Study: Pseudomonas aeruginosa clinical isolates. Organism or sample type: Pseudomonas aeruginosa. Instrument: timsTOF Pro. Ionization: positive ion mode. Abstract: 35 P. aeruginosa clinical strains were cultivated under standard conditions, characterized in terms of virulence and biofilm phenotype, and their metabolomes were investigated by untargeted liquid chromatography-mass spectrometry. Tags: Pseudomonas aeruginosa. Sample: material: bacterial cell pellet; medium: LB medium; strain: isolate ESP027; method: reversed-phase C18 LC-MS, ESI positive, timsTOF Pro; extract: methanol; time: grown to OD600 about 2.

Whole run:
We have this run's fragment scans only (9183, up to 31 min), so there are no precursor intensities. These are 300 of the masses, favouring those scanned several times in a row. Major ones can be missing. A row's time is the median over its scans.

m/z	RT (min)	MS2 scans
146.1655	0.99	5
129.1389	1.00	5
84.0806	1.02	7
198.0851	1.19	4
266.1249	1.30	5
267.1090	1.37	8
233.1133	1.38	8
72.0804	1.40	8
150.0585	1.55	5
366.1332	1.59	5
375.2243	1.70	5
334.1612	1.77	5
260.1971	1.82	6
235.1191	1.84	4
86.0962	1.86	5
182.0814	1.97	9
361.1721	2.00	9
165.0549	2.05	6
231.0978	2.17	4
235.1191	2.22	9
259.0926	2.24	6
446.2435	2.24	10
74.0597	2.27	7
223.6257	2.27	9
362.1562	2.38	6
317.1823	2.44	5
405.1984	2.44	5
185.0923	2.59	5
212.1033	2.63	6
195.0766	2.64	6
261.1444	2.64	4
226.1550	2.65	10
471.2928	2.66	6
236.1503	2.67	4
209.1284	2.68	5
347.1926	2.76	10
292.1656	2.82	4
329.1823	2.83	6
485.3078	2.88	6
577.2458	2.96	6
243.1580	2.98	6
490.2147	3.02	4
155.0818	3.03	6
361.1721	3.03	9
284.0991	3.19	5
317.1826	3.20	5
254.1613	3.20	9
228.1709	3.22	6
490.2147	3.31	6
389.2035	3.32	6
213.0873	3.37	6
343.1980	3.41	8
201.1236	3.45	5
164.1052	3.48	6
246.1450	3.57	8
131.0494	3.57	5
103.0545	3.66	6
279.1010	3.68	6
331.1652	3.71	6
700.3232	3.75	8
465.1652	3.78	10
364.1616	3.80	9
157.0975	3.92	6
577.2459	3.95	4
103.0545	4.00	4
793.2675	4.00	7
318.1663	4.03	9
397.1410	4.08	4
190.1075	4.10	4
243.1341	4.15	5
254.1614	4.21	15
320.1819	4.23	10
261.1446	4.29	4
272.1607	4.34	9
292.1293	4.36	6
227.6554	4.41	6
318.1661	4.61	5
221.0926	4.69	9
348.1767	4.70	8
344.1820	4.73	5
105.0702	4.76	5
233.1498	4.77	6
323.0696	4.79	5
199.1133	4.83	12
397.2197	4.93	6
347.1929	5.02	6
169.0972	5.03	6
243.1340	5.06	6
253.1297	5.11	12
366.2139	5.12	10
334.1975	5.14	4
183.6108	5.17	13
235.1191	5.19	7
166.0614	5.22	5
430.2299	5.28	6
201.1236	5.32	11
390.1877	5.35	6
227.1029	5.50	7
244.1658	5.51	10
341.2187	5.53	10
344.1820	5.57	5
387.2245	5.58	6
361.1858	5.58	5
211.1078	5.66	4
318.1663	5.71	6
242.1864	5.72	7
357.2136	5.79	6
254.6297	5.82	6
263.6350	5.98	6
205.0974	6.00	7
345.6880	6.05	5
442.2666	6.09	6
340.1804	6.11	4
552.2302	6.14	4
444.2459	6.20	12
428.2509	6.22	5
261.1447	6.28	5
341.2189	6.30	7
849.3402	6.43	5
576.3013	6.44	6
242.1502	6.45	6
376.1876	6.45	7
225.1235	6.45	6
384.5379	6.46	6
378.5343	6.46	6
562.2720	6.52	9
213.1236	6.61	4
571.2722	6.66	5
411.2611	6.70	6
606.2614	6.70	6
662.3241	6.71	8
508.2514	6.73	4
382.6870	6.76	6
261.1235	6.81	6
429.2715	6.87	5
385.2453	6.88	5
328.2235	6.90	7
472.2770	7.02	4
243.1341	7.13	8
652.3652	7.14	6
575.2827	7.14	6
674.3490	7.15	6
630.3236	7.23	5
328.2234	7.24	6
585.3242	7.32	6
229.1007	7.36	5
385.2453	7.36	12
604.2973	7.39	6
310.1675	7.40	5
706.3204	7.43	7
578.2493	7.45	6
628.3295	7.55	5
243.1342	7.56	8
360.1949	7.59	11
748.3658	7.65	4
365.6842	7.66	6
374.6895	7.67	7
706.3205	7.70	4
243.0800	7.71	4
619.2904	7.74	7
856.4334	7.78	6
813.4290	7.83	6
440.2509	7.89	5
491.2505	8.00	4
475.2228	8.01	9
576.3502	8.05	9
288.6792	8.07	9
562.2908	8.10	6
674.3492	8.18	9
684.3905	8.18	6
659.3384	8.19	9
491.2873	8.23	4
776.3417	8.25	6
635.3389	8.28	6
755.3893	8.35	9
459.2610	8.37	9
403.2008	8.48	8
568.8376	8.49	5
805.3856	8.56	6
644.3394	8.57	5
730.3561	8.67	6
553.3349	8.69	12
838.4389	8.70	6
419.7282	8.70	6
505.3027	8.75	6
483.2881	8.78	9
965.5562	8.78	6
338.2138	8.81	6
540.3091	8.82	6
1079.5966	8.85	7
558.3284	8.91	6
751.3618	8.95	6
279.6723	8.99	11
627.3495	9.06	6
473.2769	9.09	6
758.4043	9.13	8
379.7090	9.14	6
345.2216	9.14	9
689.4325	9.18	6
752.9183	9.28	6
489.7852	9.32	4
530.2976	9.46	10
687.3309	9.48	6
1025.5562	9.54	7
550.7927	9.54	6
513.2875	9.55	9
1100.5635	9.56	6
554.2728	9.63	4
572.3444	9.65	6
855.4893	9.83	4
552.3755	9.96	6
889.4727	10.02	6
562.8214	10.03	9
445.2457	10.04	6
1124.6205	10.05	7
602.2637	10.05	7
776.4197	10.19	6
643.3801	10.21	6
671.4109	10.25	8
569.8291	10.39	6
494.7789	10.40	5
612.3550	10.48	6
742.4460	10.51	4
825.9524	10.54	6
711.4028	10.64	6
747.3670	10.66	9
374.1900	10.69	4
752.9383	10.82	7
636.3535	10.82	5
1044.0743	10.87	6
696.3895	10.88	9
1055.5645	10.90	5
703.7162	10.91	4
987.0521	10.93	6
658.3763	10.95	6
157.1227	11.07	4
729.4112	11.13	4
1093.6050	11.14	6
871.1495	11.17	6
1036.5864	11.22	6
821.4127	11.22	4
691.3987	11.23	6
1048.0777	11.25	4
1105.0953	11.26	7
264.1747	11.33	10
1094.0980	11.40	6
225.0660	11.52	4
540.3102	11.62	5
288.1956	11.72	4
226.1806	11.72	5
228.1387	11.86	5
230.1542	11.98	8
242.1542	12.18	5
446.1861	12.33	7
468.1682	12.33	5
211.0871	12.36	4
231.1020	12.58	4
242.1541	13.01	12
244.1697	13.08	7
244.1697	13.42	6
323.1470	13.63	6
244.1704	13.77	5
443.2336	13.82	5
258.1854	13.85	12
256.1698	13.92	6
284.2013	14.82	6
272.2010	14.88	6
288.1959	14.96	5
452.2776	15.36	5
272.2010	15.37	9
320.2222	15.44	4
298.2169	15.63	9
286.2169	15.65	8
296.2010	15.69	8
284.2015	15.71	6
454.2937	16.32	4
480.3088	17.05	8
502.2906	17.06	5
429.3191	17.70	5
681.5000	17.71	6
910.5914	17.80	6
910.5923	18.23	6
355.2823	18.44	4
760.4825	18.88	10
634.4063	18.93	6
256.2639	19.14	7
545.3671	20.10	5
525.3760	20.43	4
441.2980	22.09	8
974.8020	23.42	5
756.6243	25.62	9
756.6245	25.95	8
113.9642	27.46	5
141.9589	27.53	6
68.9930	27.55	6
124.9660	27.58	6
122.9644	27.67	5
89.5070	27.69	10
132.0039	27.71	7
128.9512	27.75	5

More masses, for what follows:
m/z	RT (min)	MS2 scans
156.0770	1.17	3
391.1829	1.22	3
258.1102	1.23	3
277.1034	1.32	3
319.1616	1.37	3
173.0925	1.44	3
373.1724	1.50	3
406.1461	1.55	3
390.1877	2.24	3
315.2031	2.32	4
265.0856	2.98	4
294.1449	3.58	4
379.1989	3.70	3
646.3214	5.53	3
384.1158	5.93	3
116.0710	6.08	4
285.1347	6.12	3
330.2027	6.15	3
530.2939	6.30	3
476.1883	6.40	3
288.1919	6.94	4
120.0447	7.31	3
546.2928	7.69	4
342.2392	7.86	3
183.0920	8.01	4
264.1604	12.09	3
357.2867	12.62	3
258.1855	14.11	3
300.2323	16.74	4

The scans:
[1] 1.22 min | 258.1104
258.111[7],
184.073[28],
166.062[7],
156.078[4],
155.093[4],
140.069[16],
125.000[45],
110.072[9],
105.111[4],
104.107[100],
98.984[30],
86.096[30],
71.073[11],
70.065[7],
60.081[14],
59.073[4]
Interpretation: Tentative: Glycero-3-phosphocholine (C8H20NO6P, [M+H]+), C[N+](C)(C)CCOP(=O)([O-])OCC(O)CO, or a close isomer. Alternative with the same formula: LPE O-3:0 (CCCOCC(O)COP(=O)(O)OCCN). Class: Glycerophospholipids.
Fragment ions:
- 60.081: C3H10N+
- 86.096: C5H12N+
- 98.984: H4O4P+
- 104.107: C5H14NO+
- 125.000: C2H6O4P+
- 184.073: C5H15NO4P+ (loss of C3H6O2)
- 258.111: precursor

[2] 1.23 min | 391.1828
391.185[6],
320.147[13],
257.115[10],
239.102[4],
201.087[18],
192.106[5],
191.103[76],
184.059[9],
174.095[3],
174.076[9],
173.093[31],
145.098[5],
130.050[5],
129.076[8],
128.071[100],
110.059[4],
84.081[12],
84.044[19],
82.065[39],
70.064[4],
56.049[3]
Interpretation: Tentatively alanyl-gamma-glutamyl-meso-diaminopimelic acid, CC(N)C(=O)NC(CCC(=O)NC(CCCC(N)C(=O)O)C(=O)O)C(=O)O or a related isomer (C15H26N4O8, [M+H]+). Likely class: Carboxylic acids and derivatives.
Fragment ions:
- 70.064: C4H8N+
- 82.065: C5H8N+
- 84.044: C4H6NO+
- 84.081: C5H10N+
- 128.071: C6H10NO2+
- 130.050: C5H8NO3+
- 173.093: C7H13N2O3+
- 174.076: C7H12NO4+
- 191.103: C7H15N2O4+
- 201.087: C8H13N2O4+
- 391.185: precursor

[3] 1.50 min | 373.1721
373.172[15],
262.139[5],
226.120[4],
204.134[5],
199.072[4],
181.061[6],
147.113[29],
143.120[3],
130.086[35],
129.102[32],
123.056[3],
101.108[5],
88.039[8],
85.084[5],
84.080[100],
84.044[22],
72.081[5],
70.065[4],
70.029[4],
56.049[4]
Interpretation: Tentatively PyroGlu-Asp-Lys, NCCCCC(NC(=O)C(CC(=O)O)NC(=O)C1CCC(=O)N1)C(=O)O or a related isomer (C15H24N4O7, [M+H]+).
Fragment ions:
- 70.065: C4H8N+
- 72.081: C4H10N+
- 84.044: C4H6NO+
- 84.080: C5H10N+
- 88.039: C3H6NO2+
- 101.108: C5H13N2+
- 129.102: C6H13N2O+
- 130.086: C6H12NO2+
- 147.113: C6H15N2O2+
- 181.061: C8H9N2O3+
- 204.134: C8H18N3O3+
- 226.120: C10H16N3O3+
- 373.172: precursor
Ranked candidates:
- PyroGlu-Asp-Lys, NCCCCC(NC(=O)C(CC(=O)O)NC(=O)C1CCC(=O)N1)C(=O)O as [M+H]+ 33%
- Glu-Asp-Lys, NCCCCC(NC(=O)C(CC(=O)O)NC(=O)C(N)CCC(=O)O)C(=O)O as [M+H-H2O]+ 3%
- not listed 64%

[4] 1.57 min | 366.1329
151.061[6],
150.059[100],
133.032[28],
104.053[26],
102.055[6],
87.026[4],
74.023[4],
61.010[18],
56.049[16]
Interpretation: Tentatively Ser-Glu-Met, CSCCC(NC(=O)C(CCC(=O)O)NC(=O)C(N)CO)C(=O)O or a related isomer (C13H23N3O7S, [M+H]+).
Fragment ions:
- 56.049: C3H6N+
- 61.010: C2H5S+
- 74.023: C2H4NO2+
- 102.055: C4H8NO2+
- 104.053: C4H10NS+
- 133.032: C5H9O2S+
- 150.059: C5H12NO2S+

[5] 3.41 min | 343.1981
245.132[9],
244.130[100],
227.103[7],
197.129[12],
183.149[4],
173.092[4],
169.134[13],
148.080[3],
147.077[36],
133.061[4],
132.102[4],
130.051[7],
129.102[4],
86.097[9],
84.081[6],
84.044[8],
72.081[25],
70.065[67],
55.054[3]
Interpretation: Tentatively Val-Pro-Gln, CC(C)C(N)C(=O)N1CCCC1C(=O)NC(CCC(N)=O)C(=O)O or a related isomer (C15H26N4O5, [M+H]+). Likely class: Carboxylic acids and derivatives.
Fragment ions:
- 70.065: C4H8N+
- 72.081: C4H10N+
- 84.044: C4H6NO+
- 84.081: C5H10N+
- 86.097: C5H12N+
- 129.102: C6H13N2O+
- 130.051: C5H8NO3+
- 147.077: C5H11N2O3+
- 169.134: C9H17N2O+
- 197.129: C10H17N2O2+
- 227.103: C10H15N2O4+
- 244.130: C10H18N3O4+ (loss of C5H9NO)

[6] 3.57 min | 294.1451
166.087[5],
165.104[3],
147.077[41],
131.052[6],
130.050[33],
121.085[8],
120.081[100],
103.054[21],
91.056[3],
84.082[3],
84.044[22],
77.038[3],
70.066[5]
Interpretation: Tentative: Phe-Gln (C14H19N3O4, [M+H]+), NC(=O)CCC(NC(=O)C(N)Cc1ccccc1)C(=O)O, or a close isomer.
Fragment ions:
- 84.044: C4H6NO+
- 120.081: C8H10N+
- 130.050: C5H8NO3+
- 147.077: C5H11N2O3+

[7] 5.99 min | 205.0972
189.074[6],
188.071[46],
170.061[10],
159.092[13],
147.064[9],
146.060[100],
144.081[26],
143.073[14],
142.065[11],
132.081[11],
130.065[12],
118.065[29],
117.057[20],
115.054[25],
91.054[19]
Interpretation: [M+H]+ of Tryptophan (C11H12N2O2); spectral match. NC(Cc1c[nH]c2ccccc12)C(=O)O. Class: Organoheterocyclic compounds / Indoles and derivatives.
Fragment ions:
- 91.054: C7H7+
- 115.054: C9H7+ (loss of C2H6N2O2)
- 117.057: C8H7N+•
- 118.065: C8H8N+ (piece *c1c[nH]c2ccccc12)
- 130.065: C9H8N+ indolylmethyl (quinolinium)
- 132.081: C9H10N+ (piece *Cc1c[nH]c2ccccc12)
- 142.065: C10H8N+ (loss of CH5NO2)
- 143.073: C10H9N+•
- 144.081: C10H10N+ (loss of CH3NO2)
- 146.060: C9H8NO+ (loss of C2H5NO)
- 159.092: C10H11N2+ tryptophan immonium
- 170.061: C11H8NO+ (loss of H2O + NH3)
- 188.071: C11H10NO2+ (loss of NH3)

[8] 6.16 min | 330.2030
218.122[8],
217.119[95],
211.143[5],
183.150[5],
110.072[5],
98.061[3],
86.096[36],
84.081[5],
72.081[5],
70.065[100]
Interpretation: Tentatively Ile-Pro-Thr, CCC(C)C(N)C(=O)N1CCCC1C(=O)NC(C(=O)O)C(C)O or a related isomer (C15H27N3O5, [M+H]+). Likely class: Carboxylic acids and derivatives.
Fragment ions:
- 70.065: C4H8N+
- 72.081: C4H10N+
- 84.081: C5H10N+
- 86.096: C5H12N+
- 110.072: C5H8N3+
- 183.150: C10H19N2O+
- 217.119: C9H17N2O4+

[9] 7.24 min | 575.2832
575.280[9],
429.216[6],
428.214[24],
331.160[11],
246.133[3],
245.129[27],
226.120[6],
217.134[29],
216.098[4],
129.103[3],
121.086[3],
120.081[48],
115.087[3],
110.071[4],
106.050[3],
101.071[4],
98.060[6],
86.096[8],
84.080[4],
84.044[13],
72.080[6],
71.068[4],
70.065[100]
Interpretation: Likely NC(=O)CCC(NC(=O)C1CCCN1C(=O)C1CCCN1C(=O)C(N)Cc1ccccc1)C(=O)NC(CO)C(=O)O or a close isomer (C27H38N6O8, [M+H]+). Likely class: Polypeptides.
Fragment ions:
- 70.065: C4H8N+
- 72.080: C4H10N+
- 84.044: C4H6NO+
- 84.080: C5H10N+
- 86.096: C5H12N+
- 98.060: C5H8NO+
- 101.071: C4H9N2O+
- 110.071: C5H8N3+
- 120.081: C8H10N+
- 217.134: C13H17N2O+
- 245.129: C14H17N2O2+
- 331.160: C13H23N4O6+
- 428.214: C18H30N5O7+
- 575.280: precursor

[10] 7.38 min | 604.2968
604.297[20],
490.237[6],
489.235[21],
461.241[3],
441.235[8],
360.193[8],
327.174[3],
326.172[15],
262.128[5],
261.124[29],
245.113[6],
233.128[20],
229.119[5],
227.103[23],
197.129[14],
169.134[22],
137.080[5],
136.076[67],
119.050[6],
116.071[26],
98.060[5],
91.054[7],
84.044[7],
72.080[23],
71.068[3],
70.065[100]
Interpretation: Likely beta-casochemotide-1, CC(C)C(NC(=O)C1CCCN1C(=O)C(N)Cc1ccc(O)cc1)C(=O)NC(CCC(=O)O)C(=O)N1CCCC1C(=O)O or a close isomer (C29H41N5O9, [M+H]+). Likely class: Polypeptides.
Fragment ions:
- 70.065: C4H8N+
- 72.080: C4H10N+
- 84.044: C4H6NO+
- 91.054: C7H7+
- 98.060: C5H8NO+
- 116.071: C5H10NO2+
- 119.050: C8H7O+
- 136.076: C8H10NO+
- 169.134: C9H17N2O+
- 197.129: C10H17N2O2+
- 227.103: C10H15N2O4+
- 229.119: C10H17N2O4+
- 233.128: C13H17N2O2+
- 245.113: C10H17N2O5+
- 261.124: C14H17N2O3+
- 326.172: C15H24N3O5+
- 360.193: C19H26N3O4+
- 441.235: C20H33N4O7+
- 489.235: C24H33N4O7+
- 604.297: precursor

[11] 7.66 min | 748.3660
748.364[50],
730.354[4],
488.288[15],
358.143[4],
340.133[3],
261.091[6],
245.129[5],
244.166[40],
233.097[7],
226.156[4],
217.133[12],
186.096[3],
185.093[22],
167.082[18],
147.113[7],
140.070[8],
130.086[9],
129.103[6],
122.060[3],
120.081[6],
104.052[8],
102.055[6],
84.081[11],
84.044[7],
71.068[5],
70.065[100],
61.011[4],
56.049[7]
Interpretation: Likely CSCCC(NC(=O)C(N)CCC(=O)O)C(=O)N1CCCC1C(=O)NC(Cc1ccccc1)C(=O)N1CCCC1C(=O)NC(CCCCN)C(=O)O or a close isomer (C35H53N7O9S, [M+H]+). Likely class: Polypeptides.
Fragment ions:
- 56.049: C3H6N+
- 61.011: C2H5S+
- 70.065: C4H8N+
- 84.044: C4H6NO+
- 84.081: C5H10N+
- 102.055: C4H8NO2+
- 104.052: C4H10NS+
- 120.081: C8H10N+
- 129.103: C6H13N2O+
- 130.086: C6H12NO2+
- 147.113: C6H15N2O2+
- 167.082: C8H11N2O2+
- 185.093: C8H13N2O3+
- 217.133: C13H17N2O+
- 226.156: C11H20N3O2+
- 244.166: C11H22N3O3+
- 245.129: C14H17N2O2+
- 748.364: precursor

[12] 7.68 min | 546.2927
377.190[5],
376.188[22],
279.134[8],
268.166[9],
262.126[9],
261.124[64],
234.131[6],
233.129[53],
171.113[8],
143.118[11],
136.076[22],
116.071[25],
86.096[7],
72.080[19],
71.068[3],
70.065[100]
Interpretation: Tentatively CC(N)C(=O)NC(C(=O)N1CCCC1C(=O)NC(Cc1ccc(O)cc1)C(=O)N1CCCC1C(=O)O)C(C)C or a related isomer (C27H39N5O7, [M+H]+). Likely class: Polypeptides.
Fragment ions:
- 70.065: C4H8N+
- 72.080: C4H10N+
- 86.096: C5H12N+
- 116.071: C5H10NO2+
- 136.076: C8H10NO+
- 143.118: C7H15N2O+
- 171.113: C8H15N2O2+
- 233.129: C13H17N2O2+
- 261.124: C14H17N2O3+
- 268.166: C13H22N3O3+
- 279.134: C14H19N2O4+
- 376.188: C19H26N3O5+

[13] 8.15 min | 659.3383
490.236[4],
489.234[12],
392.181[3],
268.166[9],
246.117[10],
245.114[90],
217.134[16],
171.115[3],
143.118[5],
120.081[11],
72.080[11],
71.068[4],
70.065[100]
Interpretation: Likely CC(NC(=O)C(N)C(C)C)C(=O)N1CCCC1C(=O)NC(Cc1ccccc1)C(=O)N1CCCC1C(=O)NC(CCC(=O)O)C(=O)O or a close isomer (C32H46N6O9, [M+H]+). Likely class: Carboxylic acids and derivatives.
Fragment ions:
- 70.065: C4H8N+
- 72.080: C4H10N+
- 120.081: C8H10N+
- 143.118: C7H15N2O+
- 217.134: C13H17N2O+
- 245.114: C10H17N2O5+
- 268.166: C13H22N3O3+
- 489.234: C24H33N4O7+

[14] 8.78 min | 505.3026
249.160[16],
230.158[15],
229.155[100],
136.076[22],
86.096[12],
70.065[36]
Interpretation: Tentatively CCC(C)C(NC(=O)C1CCCN1C(=O)C(NC(=O)C(N)Cc1ccc(O)cc1)C(C)CC)C(=O)O or a related isomer (C26H40N4O6, [M+H]+).
Fragment ions:
- 70.065: C4H8N+
- 86.096: C5H12N+
- 136.076: C8H10NO+
- 229.155: C11H21N2O3+
- 249.160: C14H21N2O2+

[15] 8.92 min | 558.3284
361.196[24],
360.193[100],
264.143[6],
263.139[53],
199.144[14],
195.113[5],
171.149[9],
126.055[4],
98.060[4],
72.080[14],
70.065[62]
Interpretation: Likely CC(C)C(N)C(=O)NC(C(=O)N1CCCC1C(=O)N1CCCC1C(=O)NC(Cc1ccccc1)C(=O)O)C(C)C or a close isomer (C29H43N5O6, [M+H]+). Likely class: Polypeptides.
Fragment ions:
- 70.065: C4H8N+
- 72.080: C4H10N+
- 126.055: C6H8NO2+
- 171.149: C9H19N2O+
- 195.113: C10H15N2O2+
- 199.144: C10H19N2O2+
- 263.139: C14H19N2O3+
- 360.193: C19H26N3O4+

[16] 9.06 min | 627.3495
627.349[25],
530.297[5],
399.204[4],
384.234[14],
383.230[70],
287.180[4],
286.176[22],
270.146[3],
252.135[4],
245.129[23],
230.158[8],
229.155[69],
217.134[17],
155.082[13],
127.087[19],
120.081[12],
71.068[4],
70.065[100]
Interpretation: Likely Isoleucine, L-prolyl-phenylalanyl-prolylglycyl-prolyl-, CCC(C)C(NC(=O)C1CCCN1C(=O)CNC(=O)C1CCCN1C(=O)C(Cc1ccccc1)NC(=O)C1CCCN1)C(=O)O or a close isomer (C32H46N6O7, [M+H]+). Likely class: Polypeptides.
Fragment ions:
- 70.065: C4H8N+
- 120.081: C8H10N+
- 127.087: C6H11N2O+
- 155.082: C7H11N2O2+
- 217.134: C13H17N2O+
- 229.155: C11H21N2O3+
- 245.129: C14H17N2O2+
- 252.135: C12H18N3O3+
- 286.176: C13H24N3O4+
- 383.230: C18H31N4O5+
- 530.297: C27H40N5O6+ (loss of C5H7NO)
- 627.349: precursor

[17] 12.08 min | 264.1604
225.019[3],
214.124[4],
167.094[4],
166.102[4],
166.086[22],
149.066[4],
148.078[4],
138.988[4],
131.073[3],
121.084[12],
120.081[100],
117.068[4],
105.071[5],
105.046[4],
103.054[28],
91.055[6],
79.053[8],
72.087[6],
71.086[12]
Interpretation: Tentatively 2-(4-methylpentanoylamino)-3-phenylpropanoic acid, CC(C)CCC(=O)NC(Cc1ccccc1)C(=O)O or a related isomer (C15H21NO3, [M+H]+).
Fragment ions:
- 71.086: C5H11+
- 91.055: C7H7+
- 103.054: C8H7+
- 105.071: C8H9+
- 120.081: C8H10N+
- 166.086: C9H12NO2+ (loss of C6H10O)
- 214.124: C14H16NO+

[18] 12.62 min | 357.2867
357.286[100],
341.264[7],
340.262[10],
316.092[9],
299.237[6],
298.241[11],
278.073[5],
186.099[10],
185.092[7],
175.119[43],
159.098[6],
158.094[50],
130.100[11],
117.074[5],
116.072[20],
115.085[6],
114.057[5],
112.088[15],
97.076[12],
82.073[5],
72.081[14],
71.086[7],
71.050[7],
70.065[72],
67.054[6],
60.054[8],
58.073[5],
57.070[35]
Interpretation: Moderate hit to Arg-C12:0, CCCCCCCCCCCC(=O)NC(CCCNC(=N)N)C(=O)O; C18H36N4O3 as [M+H]+. The formula is firmer than the structure. Chain isomers are possible.
Fragment ions:
- 57.070: C4H9+
- 67.054: C5H7+
- 70.065: C4H8N+
- 71.050: C4H7O+
- 71.086: C5H11+
- 72.081: C4H10N+
- 97.076: C5H9N2+
- 112.088: C5H10N3+
- 158.094: C6H12N3O2+
- 175.119: C6H15N4O2+
- 357.286: precursor

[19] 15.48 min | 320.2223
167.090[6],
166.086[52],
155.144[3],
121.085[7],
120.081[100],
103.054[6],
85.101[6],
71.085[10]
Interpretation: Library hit: Phe-C10:0; C19H29NO3; [M+H]+; c1ccccc1CC(NC(=O)CCCCCCCCC)C(=O)O.
Fragment ions:
- 71.085: C5H11+ (piece *CCCCC)
- 85.101: C6H13+
- 103.054: C8H7+
- 120.081: C8H10N+ phenylalanine immonium
- 155.144: C10H19O+ (piece *C(=O)CCCCCCCCC)
- 166.086: C9H12NO2+ (piece *NC(Cc1ccccc1)C(=O)O)

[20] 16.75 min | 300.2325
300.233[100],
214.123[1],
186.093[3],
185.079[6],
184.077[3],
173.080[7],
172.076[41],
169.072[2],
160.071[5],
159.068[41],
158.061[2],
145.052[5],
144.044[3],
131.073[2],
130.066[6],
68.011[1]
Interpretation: Tentatively 2-Undecyl-4(1H)-quinolinone, CCCCCCCCCCCc1cc(=O)c2ccccc2[nH]1 or a related isomer (C20H29NO, [M+H]+). Likely class: Quinolines and derivatives.
Fragment ions:
- 130.066: C9H8N+
- 144.044: C9H6NO+
- 145.052: C9H7NO+•
- 158.061: C10H8NO+
- 159.068: C10H9NO+•
- 172.076: C11H10NO+
- 186.093: C12H12NO+
- 300.233: precursor

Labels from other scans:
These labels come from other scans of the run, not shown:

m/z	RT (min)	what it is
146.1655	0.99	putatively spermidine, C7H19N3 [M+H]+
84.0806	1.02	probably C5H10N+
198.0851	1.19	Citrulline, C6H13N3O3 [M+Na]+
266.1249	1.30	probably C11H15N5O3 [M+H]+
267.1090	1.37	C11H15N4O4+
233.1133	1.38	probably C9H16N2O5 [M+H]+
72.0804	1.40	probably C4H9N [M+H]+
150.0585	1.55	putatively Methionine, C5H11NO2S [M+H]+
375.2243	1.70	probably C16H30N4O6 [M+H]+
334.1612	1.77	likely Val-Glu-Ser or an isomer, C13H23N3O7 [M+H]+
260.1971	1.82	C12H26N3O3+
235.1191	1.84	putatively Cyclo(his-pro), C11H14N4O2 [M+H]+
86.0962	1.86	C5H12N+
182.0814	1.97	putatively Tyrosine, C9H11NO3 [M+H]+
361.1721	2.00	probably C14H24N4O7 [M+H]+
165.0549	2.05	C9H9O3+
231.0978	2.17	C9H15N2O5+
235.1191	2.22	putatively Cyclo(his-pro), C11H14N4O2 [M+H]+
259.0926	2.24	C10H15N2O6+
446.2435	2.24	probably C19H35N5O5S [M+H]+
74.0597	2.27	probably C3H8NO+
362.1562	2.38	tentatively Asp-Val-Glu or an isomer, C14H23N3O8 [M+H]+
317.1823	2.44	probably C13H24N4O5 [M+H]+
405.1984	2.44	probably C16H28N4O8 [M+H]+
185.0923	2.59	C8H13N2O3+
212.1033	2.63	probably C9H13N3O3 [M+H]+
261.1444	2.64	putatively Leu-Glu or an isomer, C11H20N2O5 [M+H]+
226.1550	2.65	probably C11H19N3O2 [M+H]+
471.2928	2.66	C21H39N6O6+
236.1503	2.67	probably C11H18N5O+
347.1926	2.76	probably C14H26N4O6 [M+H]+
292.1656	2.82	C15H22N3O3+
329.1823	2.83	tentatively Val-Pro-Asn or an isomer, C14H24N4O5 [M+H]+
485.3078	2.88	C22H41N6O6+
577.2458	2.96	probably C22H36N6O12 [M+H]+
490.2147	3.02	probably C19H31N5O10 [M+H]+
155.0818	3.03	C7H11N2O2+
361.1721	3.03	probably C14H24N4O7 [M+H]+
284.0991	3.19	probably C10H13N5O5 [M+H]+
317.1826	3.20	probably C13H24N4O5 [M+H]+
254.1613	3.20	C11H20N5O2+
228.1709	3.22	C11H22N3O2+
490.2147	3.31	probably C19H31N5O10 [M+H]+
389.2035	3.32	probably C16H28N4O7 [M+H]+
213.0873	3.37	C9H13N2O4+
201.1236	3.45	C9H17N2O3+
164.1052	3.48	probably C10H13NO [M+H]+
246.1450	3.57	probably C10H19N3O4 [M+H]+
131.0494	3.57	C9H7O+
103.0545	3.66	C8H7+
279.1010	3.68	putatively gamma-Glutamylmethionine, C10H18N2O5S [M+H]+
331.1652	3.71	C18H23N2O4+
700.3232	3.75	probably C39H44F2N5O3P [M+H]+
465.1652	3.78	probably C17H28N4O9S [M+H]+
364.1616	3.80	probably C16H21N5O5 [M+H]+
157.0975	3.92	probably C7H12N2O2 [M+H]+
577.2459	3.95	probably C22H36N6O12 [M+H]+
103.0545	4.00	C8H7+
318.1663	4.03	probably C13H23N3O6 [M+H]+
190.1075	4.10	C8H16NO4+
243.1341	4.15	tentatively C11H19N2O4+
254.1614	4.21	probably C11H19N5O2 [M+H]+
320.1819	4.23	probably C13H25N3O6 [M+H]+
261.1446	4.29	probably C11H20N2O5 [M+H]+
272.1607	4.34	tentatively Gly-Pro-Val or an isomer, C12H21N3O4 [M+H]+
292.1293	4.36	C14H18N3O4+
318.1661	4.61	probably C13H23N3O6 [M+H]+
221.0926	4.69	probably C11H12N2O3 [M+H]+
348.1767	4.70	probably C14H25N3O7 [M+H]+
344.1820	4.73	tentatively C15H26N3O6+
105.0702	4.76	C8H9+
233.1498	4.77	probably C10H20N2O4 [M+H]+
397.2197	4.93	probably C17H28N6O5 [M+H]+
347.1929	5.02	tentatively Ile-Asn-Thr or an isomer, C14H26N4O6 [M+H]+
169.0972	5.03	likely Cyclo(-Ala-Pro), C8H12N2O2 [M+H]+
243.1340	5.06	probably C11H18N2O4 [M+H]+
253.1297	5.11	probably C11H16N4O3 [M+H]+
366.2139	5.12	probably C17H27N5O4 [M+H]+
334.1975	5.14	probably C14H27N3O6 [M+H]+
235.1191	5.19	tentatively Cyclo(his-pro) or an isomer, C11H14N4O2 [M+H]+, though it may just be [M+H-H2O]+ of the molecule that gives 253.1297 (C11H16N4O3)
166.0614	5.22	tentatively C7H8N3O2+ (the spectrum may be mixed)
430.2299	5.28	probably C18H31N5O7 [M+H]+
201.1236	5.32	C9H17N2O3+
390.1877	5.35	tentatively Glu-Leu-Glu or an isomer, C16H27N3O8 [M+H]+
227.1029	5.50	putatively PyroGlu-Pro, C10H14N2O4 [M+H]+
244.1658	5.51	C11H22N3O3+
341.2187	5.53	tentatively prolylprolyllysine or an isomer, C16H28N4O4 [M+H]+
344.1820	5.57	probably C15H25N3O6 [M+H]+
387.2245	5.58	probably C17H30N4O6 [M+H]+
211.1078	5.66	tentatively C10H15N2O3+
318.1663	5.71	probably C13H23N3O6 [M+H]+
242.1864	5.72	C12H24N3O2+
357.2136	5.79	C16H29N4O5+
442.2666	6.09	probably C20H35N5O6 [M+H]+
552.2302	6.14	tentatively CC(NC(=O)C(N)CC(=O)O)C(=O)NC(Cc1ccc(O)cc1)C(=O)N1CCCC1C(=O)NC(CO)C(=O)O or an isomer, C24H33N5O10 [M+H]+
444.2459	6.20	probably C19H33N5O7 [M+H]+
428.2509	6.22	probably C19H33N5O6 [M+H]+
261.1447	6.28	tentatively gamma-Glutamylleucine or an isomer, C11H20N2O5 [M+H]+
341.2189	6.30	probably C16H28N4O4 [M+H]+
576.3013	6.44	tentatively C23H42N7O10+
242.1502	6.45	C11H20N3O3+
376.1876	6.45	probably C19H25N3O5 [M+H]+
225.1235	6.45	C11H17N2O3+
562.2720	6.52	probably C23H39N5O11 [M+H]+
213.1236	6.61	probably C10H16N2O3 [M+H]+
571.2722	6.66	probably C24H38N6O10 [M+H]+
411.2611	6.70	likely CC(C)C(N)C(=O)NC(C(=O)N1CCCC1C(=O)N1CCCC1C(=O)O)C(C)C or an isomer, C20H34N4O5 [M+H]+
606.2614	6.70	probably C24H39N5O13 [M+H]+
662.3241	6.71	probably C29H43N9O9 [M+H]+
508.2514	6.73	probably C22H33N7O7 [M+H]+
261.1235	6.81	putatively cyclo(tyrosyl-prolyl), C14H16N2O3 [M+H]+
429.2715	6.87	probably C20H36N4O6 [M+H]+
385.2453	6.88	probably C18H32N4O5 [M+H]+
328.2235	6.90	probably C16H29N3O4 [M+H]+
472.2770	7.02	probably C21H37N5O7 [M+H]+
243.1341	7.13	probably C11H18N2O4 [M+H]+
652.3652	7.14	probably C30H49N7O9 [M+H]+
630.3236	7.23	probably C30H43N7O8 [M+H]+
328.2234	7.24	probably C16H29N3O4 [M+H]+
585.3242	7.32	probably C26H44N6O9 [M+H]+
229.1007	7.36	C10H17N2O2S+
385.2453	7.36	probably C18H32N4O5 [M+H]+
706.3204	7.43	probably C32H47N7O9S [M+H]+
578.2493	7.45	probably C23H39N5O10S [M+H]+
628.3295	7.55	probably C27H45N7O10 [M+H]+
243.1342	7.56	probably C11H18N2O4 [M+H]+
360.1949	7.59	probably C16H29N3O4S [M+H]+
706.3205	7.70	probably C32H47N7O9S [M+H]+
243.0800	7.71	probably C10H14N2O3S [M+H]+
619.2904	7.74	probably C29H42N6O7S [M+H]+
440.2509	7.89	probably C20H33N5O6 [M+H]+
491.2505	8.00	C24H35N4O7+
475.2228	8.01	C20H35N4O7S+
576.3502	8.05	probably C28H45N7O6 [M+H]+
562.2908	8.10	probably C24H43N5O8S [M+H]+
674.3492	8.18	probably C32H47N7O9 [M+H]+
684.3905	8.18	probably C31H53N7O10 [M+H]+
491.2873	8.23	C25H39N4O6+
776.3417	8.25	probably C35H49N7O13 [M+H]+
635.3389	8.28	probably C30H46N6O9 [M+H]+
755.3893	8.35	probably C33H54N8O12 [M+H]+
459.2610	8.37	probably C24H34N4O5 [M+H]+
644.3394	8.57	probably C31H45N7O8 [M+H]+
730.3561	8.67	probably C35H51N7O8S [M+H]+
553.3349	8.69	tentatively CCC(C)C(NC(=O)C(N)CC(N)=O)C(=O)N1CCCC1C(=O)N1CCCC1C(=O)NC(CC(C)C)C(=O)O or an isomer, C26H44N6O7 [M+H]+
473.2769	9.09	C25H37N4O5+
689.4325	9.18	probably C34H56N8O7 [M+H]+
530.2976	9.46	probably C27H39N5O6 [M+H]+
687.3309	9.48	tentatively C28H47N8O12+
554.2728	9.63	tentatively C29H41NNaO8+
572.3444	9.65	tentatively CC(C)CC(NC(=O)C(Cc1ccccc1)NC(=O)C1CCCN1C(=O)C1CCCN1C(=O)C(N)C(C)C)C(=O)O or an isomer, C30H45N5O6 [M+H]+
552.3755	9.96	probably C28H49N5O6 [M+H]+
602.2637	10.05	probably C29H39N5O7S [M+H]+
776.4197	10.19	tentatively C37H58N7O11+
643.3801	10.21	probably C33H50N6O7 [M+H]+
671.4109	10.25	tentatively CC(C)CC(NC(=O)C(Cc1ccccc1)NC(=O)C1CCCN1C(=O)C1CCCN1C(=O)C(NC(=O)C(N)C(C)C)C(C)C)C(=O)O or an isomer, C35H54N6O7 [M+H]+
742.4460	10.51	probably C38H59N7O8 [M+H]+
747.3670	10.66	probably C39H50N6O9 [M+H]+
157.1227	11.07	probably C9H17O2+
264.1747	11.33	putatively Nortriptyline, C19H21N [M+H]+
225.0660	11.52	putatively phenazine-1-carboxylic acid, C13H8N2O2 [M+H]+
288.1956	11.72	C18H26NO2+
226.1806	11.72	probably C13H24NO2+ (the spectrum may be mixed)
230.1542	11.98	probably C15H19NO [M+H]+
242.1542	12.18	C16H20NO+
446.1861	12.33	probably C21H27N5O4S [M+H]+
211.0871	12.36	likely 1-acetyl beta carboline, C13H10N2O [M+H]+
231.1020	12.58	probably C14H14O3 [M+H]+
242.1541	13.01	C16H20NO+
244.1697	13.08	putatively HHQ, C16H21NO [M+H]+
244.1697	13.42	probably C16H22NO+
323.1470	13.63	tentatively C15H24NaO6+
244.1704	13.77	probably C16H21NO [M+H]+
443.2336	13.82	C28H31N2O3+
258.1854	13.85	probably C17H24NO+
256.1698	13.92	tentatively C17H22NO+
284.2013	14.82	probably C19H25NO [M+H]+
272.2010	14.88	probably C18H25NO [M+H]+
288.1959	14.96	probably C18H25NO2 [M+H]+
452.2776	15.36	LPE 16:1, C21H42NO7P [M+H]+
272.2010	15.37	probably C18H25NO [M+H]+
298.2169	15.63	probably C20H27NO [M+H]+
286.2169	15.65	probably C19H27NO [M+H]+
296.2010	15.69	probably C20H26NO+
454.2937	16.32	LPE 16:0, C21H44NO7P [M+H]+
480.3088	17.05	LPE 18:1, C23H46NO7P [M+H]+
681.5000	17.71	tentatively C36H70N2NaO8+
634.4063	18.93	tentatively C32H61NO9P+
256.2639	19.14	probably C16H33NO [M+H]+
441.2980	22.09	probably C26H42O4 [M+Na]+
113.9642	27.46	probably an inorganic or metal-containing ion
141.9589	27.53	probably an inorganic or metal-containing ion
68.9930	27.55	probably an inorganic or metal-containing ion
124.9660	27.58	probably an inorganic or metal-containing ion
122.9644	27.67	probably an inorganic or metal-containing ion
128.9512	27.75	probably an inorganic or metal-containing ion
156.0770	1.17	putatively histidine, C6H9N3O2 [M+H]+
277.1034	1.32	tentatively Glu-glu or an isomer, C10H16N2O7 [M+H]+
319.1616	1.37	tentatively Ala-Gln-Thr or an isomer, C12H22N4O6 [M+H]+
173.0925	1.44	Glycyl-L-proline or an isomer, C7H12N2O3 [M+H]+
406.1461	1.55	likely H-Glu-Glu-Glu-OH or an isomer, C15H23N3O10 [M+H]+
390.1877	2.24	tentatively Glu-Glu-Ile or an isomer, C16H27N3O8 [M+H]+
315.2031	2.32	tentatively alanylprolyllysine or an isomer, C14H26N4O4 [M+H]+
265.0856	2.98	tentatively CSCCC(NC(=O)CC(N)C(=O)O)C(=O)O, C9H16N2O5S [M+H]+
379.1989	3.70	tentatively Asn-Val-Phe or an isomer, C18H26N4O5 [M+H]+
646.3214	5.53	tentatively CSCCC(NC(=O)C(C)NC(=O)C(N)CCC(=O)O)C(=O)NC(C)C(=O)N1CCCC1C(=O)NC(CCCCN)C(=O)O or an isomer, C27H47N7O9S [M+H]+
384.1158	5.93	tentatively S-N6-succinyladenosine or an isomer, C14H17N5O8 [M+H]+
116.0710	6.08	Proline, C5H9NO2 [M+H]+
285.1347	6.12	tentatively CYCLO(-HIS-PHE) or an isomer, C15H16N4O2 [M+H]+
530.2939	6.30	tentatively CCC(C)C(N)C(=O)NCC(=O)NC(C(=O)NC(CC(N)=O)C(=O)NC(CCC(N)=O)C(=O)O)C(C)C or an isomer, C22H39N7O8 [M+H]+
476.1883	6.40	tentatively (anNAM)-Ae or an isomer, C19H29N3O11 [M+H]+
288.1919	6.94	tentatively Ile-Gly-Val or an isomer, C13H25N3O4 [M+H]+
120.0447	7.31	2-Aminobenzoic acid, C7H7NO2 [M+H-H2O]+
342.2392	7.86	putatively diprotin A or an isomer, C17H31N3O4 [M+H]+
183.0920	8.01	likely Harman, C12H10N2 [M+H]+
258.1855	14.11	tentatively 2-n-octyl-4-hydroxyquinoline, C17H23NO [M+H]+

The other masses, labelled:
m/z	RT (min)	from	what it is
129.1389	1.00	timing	probably [M+H-NH3]+ of the molecule that gives 146.1655 (putatively spermidine)
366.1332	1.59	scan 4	tentatively Ser-Glu-Met or an isomer, C13H23N3O7S [M+H]+
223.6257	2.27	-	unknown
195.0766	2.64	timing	probably [M+H-NH3]+ of the molecule that gives 212.1033 (C9H13N3O3)
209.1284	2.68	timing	probably [M+H-NH3]+ of the molecule that gives 226.1550 (C11H19N3O2)
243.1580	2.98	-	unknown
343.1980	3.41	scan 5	tentatively Val-Pro-Gln or an isomer, C15H26N4O5 [M+H]+
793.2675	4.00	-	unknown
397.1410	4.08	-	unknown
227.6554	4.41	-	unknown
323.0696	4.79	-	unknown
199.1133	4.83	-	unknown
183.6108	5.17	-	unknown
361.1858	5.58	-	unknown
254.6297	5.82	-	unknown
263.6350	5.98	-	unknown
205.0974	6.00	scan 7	putatively Tryptophan, C11H12N2O2 [M+H]+
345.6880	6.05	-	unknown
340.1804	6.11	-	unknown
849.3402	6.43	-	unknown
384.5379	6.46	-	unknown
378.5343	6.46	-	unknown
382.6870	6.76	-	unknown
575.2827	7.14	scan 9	likely NC(=O)CCC(NC(=O)C1CCCN1C(=O)C1CCCN1C(=O)C(N)Cc1ccccc1)C(=O)NC(CO)C(=O)O or an isomer, C27H38N6O8 [M+H]+
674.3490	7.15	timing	probably [M+Na]+ of the molecule that gives 652.3652 (C30H49N7O9)
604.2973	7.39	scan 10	likely beta-casochemotide-1 or an isomer, C29H41N5O9 [M+H]+
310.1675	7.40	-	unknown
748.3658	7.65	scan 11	likely CSCCC(NC(=O)C(N)CCC(=O)O)C(=O)N1CCCC1C(=O)NC(Cc1ccccc1)C(=O)N1CCCC1C(=O)NC(CCCCN)C(=O)O or an isomer, C35H53N7O9S [M+H]+
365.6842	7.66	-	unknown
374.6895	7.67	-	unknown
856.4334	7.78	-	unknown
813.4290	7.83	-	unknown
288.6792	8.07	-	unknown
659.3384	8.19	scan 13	likely CC(NC(=O)C(N)C(C)C)C(=O)N1CCCC1C(=O)NC(Cc1ccccc1)C(=O)N1CCCC1C(=O)NC(CCC(=O)O)C(=O)O or an isomer, C32H46N6O9 [M+H]+
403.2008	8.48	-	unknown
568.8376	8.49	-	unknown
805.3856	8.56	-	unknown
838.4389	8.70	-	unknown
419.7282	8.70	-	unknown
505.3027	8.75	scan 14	tentatively CCC(C)C(NC(=O)C1CCCN1C(=O)C(NC(=O)C(N)Cc1ccc(O)cc1)C(C)CC)C(=O)O or an isomer, C26H40N4O6 [M+H]+
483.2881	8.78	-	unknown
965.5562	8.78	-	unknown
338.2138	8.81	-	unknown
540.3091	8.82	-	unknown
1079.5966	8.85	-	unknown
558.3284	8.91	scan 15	likely CC(C)C(N)C(=O)NC(C(=O)N1CCCC1C(=O)N1CCCC1C(=O)NC(Cc1ccccc1)C(=O)O)C(C)C or an isomer, C29H43N5O6 [M+H]+
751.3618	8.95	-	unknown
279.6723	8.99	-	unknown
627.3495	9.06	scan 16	likely Isoleucine, L-prolyl-phenylalanyl-prolylglycyl-prolyl- or an isomer, C32H46N6O7 [M+H]+
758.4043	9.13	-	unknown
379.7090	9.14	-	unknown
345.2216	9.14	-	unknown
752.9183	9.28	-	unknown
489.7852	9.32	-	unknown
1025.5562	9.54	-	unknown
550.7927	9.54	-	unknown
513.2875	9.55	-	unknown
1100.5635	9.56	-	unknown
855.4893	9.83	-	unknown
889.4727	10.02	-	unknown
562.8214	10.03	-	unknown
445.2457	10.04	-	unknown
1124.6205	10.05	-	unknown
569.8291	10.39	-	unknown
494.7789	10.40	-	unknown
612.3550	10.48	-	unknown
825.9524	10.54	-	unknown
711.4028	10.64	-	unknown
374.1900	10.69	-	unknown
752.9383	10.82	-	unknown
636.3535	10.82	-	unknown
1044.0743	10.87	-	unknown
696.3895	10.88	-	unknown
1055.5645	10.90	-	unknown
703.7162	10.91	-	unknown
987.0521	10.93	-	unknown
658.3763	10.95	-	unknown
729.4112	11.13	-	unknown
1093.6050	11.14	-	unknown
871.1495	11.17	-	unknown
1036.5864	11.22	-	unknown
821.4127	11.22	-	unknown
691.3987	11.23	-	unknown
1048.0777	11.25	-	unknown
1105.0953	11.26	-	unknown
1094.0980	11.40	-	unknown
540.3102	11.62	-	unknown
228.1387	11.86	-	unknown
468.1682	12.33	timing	probably [M+Na]+ of the molecule that gives 446.1861 (C21H27N5O4S)
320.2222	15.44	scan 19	putatively Phe-C10:0, C19H29NO3 [M+H]+
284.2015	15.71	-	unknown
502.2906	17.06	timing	probably [M+Na]+ of the molecule that gives 480.3088 (LPE 18:1)
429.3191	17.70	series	probably an ethoxylated polymer, in a series 44.026 Da apart in neutral mass
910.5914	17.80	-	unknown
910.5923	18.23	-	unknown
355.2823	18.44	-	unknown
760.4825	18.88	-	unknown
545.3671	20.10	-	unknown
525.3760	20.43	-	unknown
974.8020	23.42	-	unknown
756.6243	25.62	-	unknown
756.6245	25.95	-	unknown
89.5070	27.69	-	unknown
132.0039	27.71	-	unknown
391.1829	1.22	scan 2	tentatively alanyl-gamma-glutamyl-meso-diaminopimelic acid or an isomer, C15H26N4O8 [M+H]+
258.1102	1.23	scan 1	tentatively Glycero-3-phosphocholine or an isomer, C8H20NO6P [M+H]+
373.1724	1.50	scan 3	tentatively PyroGlu-Asp-Lys or an isomer, C15H24N4O7 [M+H]+
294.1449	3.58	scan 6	tentatively Phe-Gln or an isomer, C14H19N3O4 [M+H]+
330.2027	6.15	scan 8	tentatively Ile-Pro-Thr or an isomer, C15H27N3O5 [M+H]+
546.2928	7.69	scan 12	tentatively CC(N)C(=O)NC(C(=O)N1CCCC1C(=O)NC(Cc1ccc(O)cc1)C(=O)N1CCCC1C(=O)O)C(C)C or an isomer, C27H39N5O7 [M+H]+
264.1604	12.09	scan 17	tentatively 2-(4-methylpentanoylamino)-3-phenylpropanoic acid or an isomer, C15H21NO3 [M+H]+
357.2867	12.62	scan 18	tentatively Arg-C12:0 or an isomer, C18H36N4O3 [M+H]+
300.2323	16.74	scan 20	tentatively 2-Undecyl-4(1H)-quinolinone or an isomer, C20H29NO [M+H]+

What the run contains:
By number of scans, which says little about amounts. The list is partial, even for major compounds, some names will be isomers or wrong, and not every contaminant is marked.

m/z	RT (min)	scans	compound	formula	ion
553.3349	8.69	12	tentatively CCC(C)C(NC(=O)C(N)CC(N)=O)C(=O)N1CCCC1C(=O)N1CCCC1C(=O)NC(CC(C)C)C(=O)O or an isomer	C26H44N6O7	[M+H]+
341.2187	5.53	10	tentatively prolylprolyllysine or an isomer	C16H28N4O4	[M+H]+
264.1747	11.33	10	putatively Nortriptyline	C19H21N	[M+H]+
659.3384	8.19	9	likely CC(NC(=O)C(N)C(C)C)C(=O)N1CCCC1C(=O)NC(Cc1ccccc1)C(=O)N1CCCC1C(=O)NC(CCC(=O)O)C(=O)O or an isomer	C32H46N6O9	[M+H]+
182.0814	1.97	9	putatively Tyrosine	C9H11NO3	[M+H]+
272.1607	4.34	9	tentatively Gly-Pro-Val or an isomer	C12H21N3O4	[M+H]+
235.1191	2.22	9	putatively Cyclo(his-pro)	C11H14N4O2	[M+H]+
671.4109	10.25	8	tentatively CC(C)CC(NC(=O)C(Cc1ccccc1)NC(=O)C1CCCN1C(=O)C1CCCN1C(=O)C(NC(=O)C(N)C(C)C)C(C)C)C(=O)O or an isomer	C35H54N6O7	[M+H]+
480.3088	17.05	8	LPE 18:1	C23H46NO7P	[M+H]+
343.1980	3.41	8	tentatively Val-Pro-Gln or an isomer	C15H26N4O5	[M+H]+
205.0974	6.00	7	putatively Tryptophan	C11H12N2O2	[M+H]+
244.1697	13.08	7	putatively HHQ	C16H21NO	[M+H]+
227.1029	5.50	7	putatively PyroGlu-Pro	C10H14N2O4	[M+H]+
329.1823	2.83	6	tentatively Val-Pro-Asn or an isomer	C14H24N4O5	[M+H]+
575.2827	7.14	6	likely NC(=O)CCC(NC(=O)C1CCCN1C(=O)C1CCCN1C(=O)C(N)Cc1ccccc1)C(=O)NC(CO)C(=O)O or an isomer	C27H38N6O8	[M+H]+
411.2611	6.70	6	likely CC(C)C(N)C(=O)NC(C(=O)N1CCCC1C(=O)N1CCCC1C(=O)O)C(C)C or an isomer	C20H34N4O5	[M+H]+
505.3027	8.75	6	tentatively CCC(C)C(NC(=O)C1CCCN1C(=O)C(NC(=O)C(N)Cc1ccc(O)cc1)C(C)CC)C(=O)O or an isomer	C26H40N4O6	[M+H]+
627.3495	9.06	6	likely Isoleucine, L-prolyl-phenylalanyl-prolylglycyl-prolyl- or an isomer	C32H46N6O7	[M+H]+
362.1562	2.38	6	tentatively Asp-Val-Glu or an isomer	C14H23N3O8	[M+H]+
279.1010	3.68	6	putatively gamma-Glutamylmethionine	C10H18N2O5S	[M+H]+
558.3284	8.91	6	likely CC(C)C(N)C(=O)NC(C(=O)N1CCCC1C(=O)N1CCCC1C(=O)NC(Cc1ccccc1)C(=O)O)C(C)C or an isomer	C29H43N5O6	[M+H]+
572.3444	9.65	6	tentatively CC(C)CC(NC(=O)C(Cc1ccccc1)NC(=O)C1CCCN1C(=O)C1CCCN1C(=O)C(N)C(C)C)C(=O)O or an isomer	C30H45N5O6	[M+H]+
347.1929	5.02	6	tentatively Ile-Asn-Thr or an isomer	C14H26N4O6	[M+H]+
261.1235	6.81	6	putatively cyclo(tyrosyl-prolyl)	C14H16N2O3	[M+H]+
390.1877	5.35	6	tentatively Glu-Leu-Glu or an isomer	C16H27N3O8	[M+H]+
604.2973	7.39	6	likely beta-casochemotide-1 or an isomer	C29H41N5O9	[M+H]+
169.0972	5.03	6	likely Cyclo(-Ala-Pro)	C8H12N2O2	[M+H]+
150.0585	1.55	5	putatively Methionine	C5H11NO2S	[M+H]+
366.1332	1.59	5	tentatively Ser-Glu-Met or an isomer	C13H23N3O7S	[M+H]+
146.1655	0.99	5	putatively spermidine	C7H19N3	[M+H]+
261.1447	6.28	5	tentatively gamma-Glutamylleucine or an isomer	C11H20N2O5	[M+H]+
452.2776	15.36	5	LPE 16:1	C21H42NO7P	[M+H]+
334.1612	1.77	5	likely Val-Glu-Ser or an isomer	C13H23N3O7	[M+H]+
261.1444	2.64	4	putatively Leu-Glu or an isomer	C11H20N2O5	[M+H]+
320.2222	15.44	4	putatively Phe-C10:0	C19H29NO3	[M+H]+
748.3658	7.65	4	likely CSCCC(NC(=O)C(N)CCC(=O)O)C(=O)N1CCCC1C(=O)NC(Cc1ccccc1)C(=O)N1CCCC1C(=O)NC(CCCCN)C(=O)O or an isomer	C35H53N7O9S	[M+H]+
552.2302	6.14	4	tentatively CC(NC(=O)C(N)CC(=O)O)C(=O)NC(Cc1ccc(O)cc1)C(=O)N1CCCC1C(=O)NC(CO)C(=O)O or an isomer	C24H33N5O10	[M+H]+
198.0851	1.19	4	Citrulline	C6H13N3O3	[M+Na]+
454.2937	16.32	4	LPE 16:0	C21H44NO7P	[M+H]+
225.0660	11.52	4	putatively phenazine-1-carboxylic acid	C13H8N2O2	[M+H]+
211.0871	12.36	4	likely 1-acetyl beta carboline	C13H10N2O	[M+H]+
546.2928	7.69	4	tentatively CC(N)C(=O)NC(C(=O)N1CCCC1C(=O)NC(Cc1ccc(O)cc1)C(=O)N1CCCC1C(=O)O)C(C)C or an isomer	C27H39N5O7	[M+H]+
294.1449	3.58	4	tentatively Phe-Gln or an isomer	C14H19N3O4	[M+H]+
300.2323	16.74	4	tentatively 2-Undecyl-4(1H)-quinolinone or an isomer	C20H29NO	[M+H]+
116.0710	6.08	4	Proline	C5H9NO2	[M+H]+
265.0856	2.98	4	tentatively CSCCC(NC(=O)CC(N)C(=O)O)C(=O)O	C9H16N2O5S	[M+H]+
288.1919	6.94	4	tentatively Ile-Gly-Val or an isomer	C13H25N3O4	[M+H]+
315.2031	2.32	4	tentatively alanylprolyllysine or an isomer	C14H26N4O4	[M+H]+
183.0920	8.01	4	likely Harman	C12H10N2	[M+H]+
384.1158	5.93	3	tentatively S-N6-succinyladenosine or an isomer	C14H17N5O8	[M+H]+
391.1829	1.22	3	tentatively alanyl-gamma-glutamyl-meso-diaminopimelic acid or an isomer	C15H26N4O8	[M+H]+
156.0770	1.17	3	putatively histidine	C6H9N3O2	[M+H]+
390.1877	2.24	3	tentatively Glu-Glu-Ile or an isomer	C16H27N3O8	[M+H]+
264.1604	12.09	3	tentatively 2-(4-methylpentanoylamino)-3-phenylpropanoic acid or an isomer	C15H21NO3	[M+H]+
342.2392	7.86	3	putatively diprotin A or an isomer	C17H31N3O4	[M+H]+
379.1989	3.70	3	tentatively Asn-Val-Phe or an isomer	C18H26N4O5	[M+H]+
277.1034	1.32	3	tentatively Glu-glu or an isomer	C10H16N2O7	[M+H]+
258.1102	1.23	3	tentatively Glycero-3-phosphocholine or an isomer	C8H20NO6P	[M+H]+
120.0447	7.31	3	2-Aminobenzoic acid	C7H7NO2	[M+H-H2O]+
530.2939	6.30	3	tentatively CCC(C)C(N)C(=O)NCC(=O)NC(C(=O)NC(CC(N)=O)C(=O)NC(CCC(N)=O)C(=O)O)C(C)C or an isomer	C22H39N7O8	[M+H]+
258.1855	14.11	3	tentatively 2-n-octyl-4-hydroxyquinoline	C17H23NO	[M+H]+
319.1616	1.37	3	tentatively Ala-Gln-Thr or an isomer	C12H22N4O6	[M+H]+
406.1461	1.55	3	likely H-Glu-Glu-Glu-OH or an isomer	C15H23N3O10	[M+H]+
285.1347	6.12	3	tentatively CYCLO(-HIS-PHE) or an isomer	C15H16N4O2	[M+H]+
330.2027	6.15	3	tentatively Ile-Pro-Thr or an isomer	C15H27N3O5	[M+H]+
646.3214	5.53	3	tentatively CSCCC(NC(=O)C(C)NC(=O)C(N)CCC(=O)O)C(=O)NC(C)C(=O)N1CCCC1C(=O)NC(CCCCN)C(=O)O or an isomer	C27H47N7O9S	[M+H]+
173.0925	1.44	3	Glycyl-L-proline or an isomer	C7H12N2O3	[M+H]+
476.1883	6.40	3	tentatively (anNAM)-Ae or an isomer	C19H29N3O11	[M+H]+
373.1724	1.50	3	tentatively PyroGlu-Asp-Lys or an isomer	C15H24N4O7	[M+H]+
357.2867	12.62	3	tentatively Arg-C12:0 or an isomer	C18H36N4O3	[M+H]+